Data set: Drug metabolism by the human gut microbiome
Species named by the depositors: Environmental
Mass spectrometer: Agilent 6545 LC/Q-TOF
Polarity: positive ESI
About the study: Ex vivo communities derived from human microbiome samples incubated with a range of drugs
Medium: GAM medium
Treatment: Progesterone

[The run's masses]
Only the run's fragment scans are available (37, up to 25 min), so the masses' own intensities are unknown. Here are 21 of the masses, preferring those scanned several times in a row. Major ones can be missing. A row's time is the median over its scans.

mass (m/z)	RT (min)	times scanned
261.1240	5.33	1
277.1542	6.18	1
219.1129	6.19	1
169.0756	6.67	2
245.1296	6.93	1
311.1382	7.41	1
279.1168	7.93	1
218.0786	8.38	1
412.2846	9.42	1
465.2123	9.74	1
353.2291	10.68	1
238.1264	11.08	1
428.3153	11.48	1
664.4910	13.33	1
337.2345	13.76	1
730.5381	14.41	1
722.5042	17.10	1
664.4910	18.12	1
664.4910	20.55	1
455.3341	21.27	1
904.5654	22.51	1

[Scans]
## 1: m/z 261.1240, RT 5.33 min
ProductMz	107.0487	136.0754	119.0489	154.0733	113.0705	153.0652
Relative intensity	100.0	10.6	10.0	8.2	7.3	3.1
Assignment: Tentative: cyclo(tyrosyl-prolyl) (C14H16N2O3, [M+H]+), O=C1NC(Cc2ccc(O)cc2)C(=O)N2CCCC12, or a close isomer.
Peak assignments: m/z 107.0487 C7H7O+ loss of C7H10N2O2 | m/z 113.0705 C5H9N2O+ loss of C9H8O2 | m/z 119.0489 C8H7O+ loss of C6H10N2O2 | m/z 136.0754 C8H10NO+ loss of C6H7NO2 | m/z 153.0652 C7H9N2O2+ loss of C7H8O

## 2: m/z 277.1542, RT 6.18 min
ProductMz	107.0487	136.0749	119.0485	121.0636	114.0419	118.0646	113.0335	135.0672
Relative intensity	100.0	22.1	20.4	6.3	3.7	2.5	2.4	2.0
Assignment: [M+H]+ of C15H20N2O3. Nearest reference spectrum Cyclo(Tyr-Leu), c1cc(O)ccc1CC1NC(=O)C(CC(C)C)NC1=O; the fit is partial, so an isomer is as likely.
Peak assignments: m/z 107.0487 C7H7O+ loss of C8H14N2O2 | m/z 113.0335 C4H5N2O2+ loss of C11H16O | m/z 118.0646 C8H8N+ loss of C7H13NO3 | m/z 119.0485 C8H7O+ loss of C7H14N2O2 | m/z 121.0636 C8H9O+ loss of C7H12N2O2 | m/z 136.0749 C8H10NO+ loss of C7H11NO2

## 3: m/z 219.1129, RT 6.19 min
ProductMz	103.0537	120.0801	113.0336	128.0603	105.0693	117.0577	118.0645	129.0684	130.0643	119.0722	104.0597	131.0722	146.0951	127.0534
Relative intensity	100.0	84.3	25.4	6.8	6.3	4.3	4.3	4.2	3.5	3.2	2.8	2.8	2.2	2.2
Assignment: Ion C12H15N2O2+, likely [M+H]+ of C12H14N2O2; structure open.
Candidates for C12H14N2O2 [M+H]+, with the chance of each: Cyclo(L-Phe-Ala), CC1NC(=O)C(Cc2ccccc2)NC1=O (15%) | not listed (85%)
Peak assignments: m/z 103.0537 C8H7+ loss of C4H8N2O2 | m/z 105.0693 C8H9+ loss of C4H6N2O2 | m/z 113.0336 C4H5N2O2+ loss of C8H10 | m/z 118.0645 C8H8N+ loss of C4H7NO2 | m/z 120.0801 C8H10N+ loss of C4H5NO2 | m/z 129.0684 C10H9+ loss of C2H6N2O2

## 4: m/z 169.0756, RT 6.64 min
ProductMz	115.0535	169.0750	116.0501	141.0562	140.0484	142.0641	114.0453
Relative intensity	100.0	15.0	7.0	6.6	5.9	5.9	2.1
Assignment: Putatively Norharman (C11H8N2, [M+H]+): c1ccc2c(c1)[nH]c1cnccc12.
Peak assignments: m/z 115.0535 C9H7+ loss of C2H2N2 | m/z 116.0501 C8H6N+ loss of C3H3N | m/z 140.0484 C10H6N+ loss of CH3N | m/z 142.0641 C10H8N+ loss of HCN | m/z 169.0750 C11H9N2+ (precursor)

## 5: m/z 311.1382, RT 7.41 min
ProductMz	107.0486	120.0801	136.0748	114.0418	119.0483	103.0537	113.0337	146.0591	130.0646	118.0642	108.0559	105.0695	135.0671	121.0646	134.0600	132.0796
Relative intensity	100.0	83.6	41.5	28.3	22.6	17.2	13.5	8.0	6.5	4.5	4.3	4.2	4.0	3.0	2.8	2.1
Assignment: [M+H]+ of C18H18N2O3; probably cyclo(L-Tyr-Phe), O=C1NC(Cc2ccc(O)cc2)C(=O)NC1Cc1ccccc1 or a near isomer.
Peak assignments: m/z 103.0537 C8H7+ | m/z 105.0695 C8H9+ | m/z 107.0486 C7H7O+ | m/z 113.0337 C4H5N2O2+ loss of C14H14O | m/z 118.0642 C8H8N+ loss of C10H11NO3 | m/z 119.0483 C8H7O+ loss of C10H12N2O2 | m/z 120.0801 C8H10N+ loss of C10H9NO3 | m/z 130.0646 C9H8N+ loss of C9H11NO3 | m/z 136.0748 C8H10NO+ loss of C10H9NO2 | m/z 146.0591 C9H8NO+ loss of C9H11NO2

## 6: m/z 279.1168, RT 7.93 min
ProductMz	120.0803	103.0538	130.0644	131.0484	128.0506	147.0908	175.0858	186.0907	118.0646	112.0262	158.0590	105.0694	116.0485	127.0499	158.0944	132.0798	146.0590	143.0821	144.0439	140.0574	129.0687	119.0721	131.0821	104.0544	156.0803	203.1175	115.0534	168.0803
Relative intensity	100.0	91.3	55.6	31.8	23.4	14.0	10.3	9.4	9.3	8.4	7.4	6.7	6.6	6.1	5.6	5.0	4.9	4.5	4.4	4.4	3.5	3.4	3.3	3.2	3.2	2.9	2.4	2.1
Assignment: Ion C14H19N2O2S+, likely [M+H]+ of C14H18N2O2S; structure open.
Candidates for C14H18N2O2S [M+H]+, with the chance of each: 3-benzyl-6-(2-methylsulfanylethyl)piperazine-2,5-dione, CSCCC1NC(=O)C(Cc2ccccc2)NC1=O (in silico) (21%) | not listed (79%)
Peak assignments: m/z 103.0538 C8H7+ loss of C6H12N2O2S | m/z 105.0694 C8H9+ loss of C6H10N2O2S | m/z 116.0485 C8H6N+ loss of C6H13NO2S | m/z 118.0646 C8H8N+ loss of C6H11NO2S | m/z 120.0803 C8H10N+ loss of C6H9NO2S | m/z 127.0499 C5H7N2O2+ loss of C9H12S | m/z 130.0644 C9H8N+ loss of C5H11NO2S | m/z 131.0484 C9H7O+ loss of C5H12N2OS | m/z 132.0798 C9H10N+ loss of C5H9NO2S | m/z 143.0821 C6H11N2O2+ loss of C8H8S | m/z 144.0439 C9H6NO+ loss of C5H13NOS | m/z 146.0590 C9H8NO+ loss of C5H11NOS | m/z 147.0908 C9H11N2+ loss of C5H8O2S | m/z 158.0590 C10H8NO+ loss of C4H11NOS | m/z 158.0944 C11H12N+ loss of C3H7NO2S | m/z 175.0858 C10H11N2O+ loss of C4H8OS | m/z 186.0907 C12H12NO+ loss of C2H7NOS

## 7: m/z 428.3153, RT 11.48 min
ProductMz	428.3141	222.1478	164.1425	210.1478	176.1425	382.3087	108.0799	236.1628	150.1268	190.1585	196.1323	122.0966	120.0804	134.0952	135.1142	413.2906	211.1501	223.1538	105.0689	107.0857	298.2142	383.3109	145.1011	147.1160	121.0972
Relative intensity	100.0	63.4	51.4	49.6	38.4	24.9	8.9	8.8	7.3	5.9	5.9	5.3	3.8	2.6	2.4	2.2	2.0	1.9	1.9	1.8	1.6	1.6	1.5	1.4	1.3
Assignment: Ion C27H42NO3+, likely [M+H]+ of C27H41NO3; structure open. Likely class: Steroids and steroid derivatives.
Peak assignments: m/z 108.0799 C7H10N+ | m/z 120.0804 C8H10N+ | m/z 122.0966 C8H12N+ | m/z 134.0952 C9H12N+ | m/z 150.1268 C10H16N+ | m/z 164.1425 C11H18N+ | m/z 176.1425 C12H18N+ | m/z 190.1585 C13H20N+ | m/z 196.1323 C11H18NO2+ | m/z 210.1478 C12H20NO2+ | m/z 222.1478 C13H20NO2+ | m/z 236.1628 C14H22NO2+ loss of C13H20O | m/z 382.3087 C26H40NO+ loss of CH2O2 | m/z 428.3141 C27H42NO3+ (precursor)

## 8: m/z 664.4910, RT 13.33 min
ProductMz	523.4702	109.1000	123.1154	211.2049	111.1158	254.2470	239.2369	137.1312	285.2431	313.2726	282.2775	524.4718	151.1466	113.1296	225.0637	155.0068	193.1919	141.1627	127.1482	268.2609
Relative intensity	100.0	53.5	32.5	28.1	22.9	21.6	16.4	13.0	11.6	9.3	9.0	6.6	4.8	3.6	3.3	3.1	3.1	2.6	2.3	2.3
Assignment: Lipid: PE 30:0 (C35H70NO8P, [M+H]+). Sum composition; the individual chains are not resolved.
Peak assignments: m/z 109.1000 C8H13+ | m/z 111.1158 C8H15+ | m/z 123.1154 C9H15+ | m/z 137.1312 C10H17+ | m/z 151.1466 C11H19+ | m/z 211.2049 C14H27O+ | m/z 239.2369 C16H31O+ | m/z 254.2470 C16H32NO+ | m/z 282.2775 C18H36NO+ | m/z 285.2431 C17H33O3+ | m/z 313.2726 C19H37O3+ | m/z 523.4702 C33H63O4+ loss of C2H8NO4P

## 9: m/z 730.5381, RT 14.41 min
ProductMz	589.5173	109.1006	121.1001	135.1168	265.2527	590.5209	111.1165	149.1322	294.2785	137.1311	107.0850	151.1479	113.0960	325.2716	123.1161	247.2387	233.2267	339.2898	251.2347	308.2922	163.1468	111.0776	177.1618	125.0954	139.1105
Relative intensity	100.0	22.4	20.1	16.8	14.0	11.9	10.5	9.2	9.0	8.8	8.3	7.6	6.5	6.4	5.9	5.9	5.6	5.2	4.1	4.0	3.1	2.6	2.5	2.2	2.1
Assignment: [M+H]+ of PE 35:2, C40H76NO8P (rule-based lipid annotation).
Peak assignments: m/z 107.0850 C8H11+ | m/z 109.1006 C8H13+ | m/z 111.1165 C8H15+ | m/z 113.0960 C7H13O+ | m/z 121.1001 C9H13+ | m/z 123.1161 C9H15+ | m/z 135.1168 C10H15+ | m/z 137.1311 C10H17+ | m/z 149.1322 C11H17+ | m/z 151.1479 C11H19+ | m/z 233.2267 C17H29+ | m/z 251.2347 C17H31O+ | m/z 265.2527 C18H33O+ | m/z 294.2785 C19H36NO+ | m/z 325.2716 C20H37O3+ | m/z 339.2898 C21H39O3+ | m/z 589.5173 C38H69O4+ loss of C2H8NO4P

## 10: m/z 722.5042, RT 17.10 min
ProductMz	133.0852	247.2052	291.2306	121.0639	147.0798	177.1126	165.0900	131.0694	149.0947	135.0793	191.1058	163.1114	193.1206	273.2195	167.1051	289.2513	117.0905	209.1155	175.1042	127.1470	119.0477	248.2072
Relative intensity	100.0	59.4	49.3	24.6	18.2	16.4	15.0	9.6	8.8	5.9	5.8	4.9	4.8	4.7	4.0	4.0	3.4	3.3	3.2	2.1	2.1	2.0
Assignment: Tentatively CCCCCCCCCc1ccc(OCCOCCOCCOCCOCCOCCOCCOCCOCCOCCOCCO)cc1 or a related isomer (C37H68O12, [M+NH4]+).
Candidates for C37H68O12 [M+NH4]+, with the chance of each: CCCCCCCCCc1ccc(OCCOCCOCCOCCOCCOCCOCCOCCOCCOCCOCCO)cc1 (39%) | CCCCCCC(C)(C)c1ccc(OCCOCCOCCOCCOCCOCCOCCOCCOCCOCCOCCO)cc1 (5%) | CCC(C)CCC(CC)c1ccc(OCCOCCOCCOCCOCCOCCOCCOCCOCCOCCOCCO)cc1 (5%) | CCCCCC(C)(CC)c1ccc(OCCOCCOCCOCCOCCOCCOCCOCCOCCOCCOCCO)cc1 (4%) | not listed (47%)
Peak assignments: m/z 121.0639 C8H9O+ | m/z 131.0694 C6H11O3+ | m/z 133.0852 C6H13O3+ | m/z 135.0793 C9H11O+ | m/z 147.0798 C10H11O+ | m/z 149.0947 C10H13O+ | m/z 163.1114 C11H15O+ | m/z 165.0900 C10H13O2+ | m/z 177.1126 C8H17O4+ | m/z 191.1058 C12H15O2+ | m/z 193.1206 C12H17O2+ | m/z 247.2052 C17H27O+ | m/z 273.2195 C19H29O+ | m/z 291.2306 C19H31O2+

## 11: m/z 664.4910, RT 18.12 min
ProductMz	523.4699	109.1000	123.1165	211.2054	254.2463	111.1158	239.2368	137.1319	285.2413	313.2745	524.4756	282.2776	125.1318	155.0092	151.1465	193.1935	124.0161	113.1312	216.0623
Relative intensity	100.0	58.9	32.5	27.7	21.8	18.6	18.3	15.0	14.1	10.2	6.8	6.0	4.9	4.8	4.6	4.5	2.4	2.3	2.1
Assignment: PE 30:0, C35H70NO8P, [M+H]+; phosphatidylethanolamine by its class-specific fragments.
Peak assignments: m/z 109.1000 C8H13+ | m/z 111.1158 C8H15+ | m/z 123.1165 C9H15+ | m/z 125.1318 C9H17+ | m/z 137.1319 C10H17+ | m/z 151.1465 C11H19+ | m/z 155.0092 C3H8O5P+ | m/z 193.1935 C14H25+ | m/z 211.2054 C14H27O+ | m/z 239.2368 C16H31O+ | m/z 254.2463 C16H32NO+ | m/z 282.2776 C18H36NO+ | m/z 285.2413 C17H33O3+ | m/z 313.2745 C19H37O3+ | m/z 523.4699 C33H63O4+ loss of C2H8NO4P

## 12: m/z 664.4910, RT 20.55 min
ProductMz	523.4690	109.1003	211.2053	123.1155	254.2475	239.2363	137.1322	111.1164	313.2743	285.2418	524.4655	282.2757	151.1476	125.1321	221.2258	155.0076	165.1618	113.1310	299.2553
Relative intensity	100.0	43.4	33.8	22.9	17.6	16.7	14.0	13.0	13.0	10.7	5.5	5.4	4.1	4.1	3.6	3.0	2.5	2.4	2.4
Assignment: [M+H]+ of PE 30:0, C35H70NO8P (rule-based lipid annotation). Only the total of carbons and double bonds is known.
Peak assignments: m/z 109.1003 C8H13+ | m/z 111.1164 C8H15+ | m/z 123.1155 C9H15+ | m/z 125.1321 C9H17+ | m/z 137.1322 C10H17+ | m/z 151.1476 C11H19+ | m/z 211.2053 C14H27O+ | m/z 239.2363 C16H31O+ | m/z 254.2475 C16H32NO+ | m/z 282.2757 C18H36NO+ | m/z 285.2418 C17H33O3+ | m/z 313.2743 C19H37O3+ | m/z 523.4690 C33H63O4+ loss of C2H8NO4P | m/z 524.4655 C32H62NO4+ loss of C3H9O4P

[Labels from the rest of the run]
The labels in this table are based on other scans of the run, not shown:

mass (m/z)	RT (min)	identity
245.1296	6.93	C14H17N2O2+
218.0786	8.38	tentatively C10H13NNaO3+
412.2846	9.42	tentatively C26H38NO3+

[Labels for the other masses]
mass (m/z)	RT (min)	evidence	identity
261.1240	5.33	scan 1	tentatively cyclo(tyrosyl-prolyl) or an isomer, C14H16N2O3 [M+H]+
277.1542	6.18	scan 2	tentatively Cyclo(Tyr-Leu) or an isomer, C15H20N2O3 [M+H]+
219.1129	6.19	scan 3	probably C12H14N2O2 [M+H]+
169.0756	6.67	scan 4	putatively Norharman, C11H8N2 [M+H]+
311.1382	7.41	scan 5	likely cyclo(L-Tyr-Phe) or an isomer, C18H18N2O3 [M+H]+
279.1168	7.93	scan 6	probably C14H18N2O2S [M+H]+
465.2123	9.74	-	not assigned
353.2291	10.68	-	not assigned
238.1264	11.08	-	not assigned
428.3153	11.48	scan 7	probably C27H41NO3 [M+H]+
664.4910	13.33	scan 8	PE 30:0, C35H70NO8P [M+H]+
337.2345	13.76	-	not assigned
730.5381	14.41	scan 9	PE 35:2, C40H76NO8P [M+H]+
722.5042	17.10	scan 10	tentatively CCCCCCCCCc1ccc(OCCOCCOCCOCCOCCOCCOCCOCCOCCOCCOCCO)cc1 or an isomer, C37H68O12 [M+NH4]+, usually a lab contaminant
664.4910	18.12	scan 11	PE 30:0, C35H70NO8P [M+H]+
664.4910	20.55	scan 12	PE 30:0, C35H70NO8P [M+H]+
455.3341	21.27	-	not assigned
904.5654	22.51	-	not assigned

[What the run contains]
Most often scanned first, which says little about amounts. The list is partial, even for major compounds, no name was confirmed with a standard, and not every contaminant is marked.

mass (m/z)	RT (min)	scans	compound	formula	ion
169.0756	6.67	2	putatively Norharman	C11H8N2	[M+H]+
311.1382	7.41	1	likely cyclo(L-Tyr-Phe) or an isomer	C18H18N2O3	[M+H]+
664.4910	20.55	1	PE 30:0	C35H70NO8P	[M+H]+
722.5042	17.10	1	tentatively CCCCCCCCCc1ccc(OCCOCCOCCOCCOCCOCCOCCOCCOCCOCCOCCO)cc1 or an isomer, usually a lab contaminant	C37H68O12	[M+NH4]+
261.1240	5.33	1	tentatively cyclo(tyrosyl-prolyl) or an isomer	C14H16N2O3	[M+H]+
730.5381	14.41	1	PE 35:2	C40H76NO8P	[M+H]+
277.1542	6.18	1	tentatively Cyclo(Tyr-Leu) or an isomer	C15H20N2O3	[M+H]+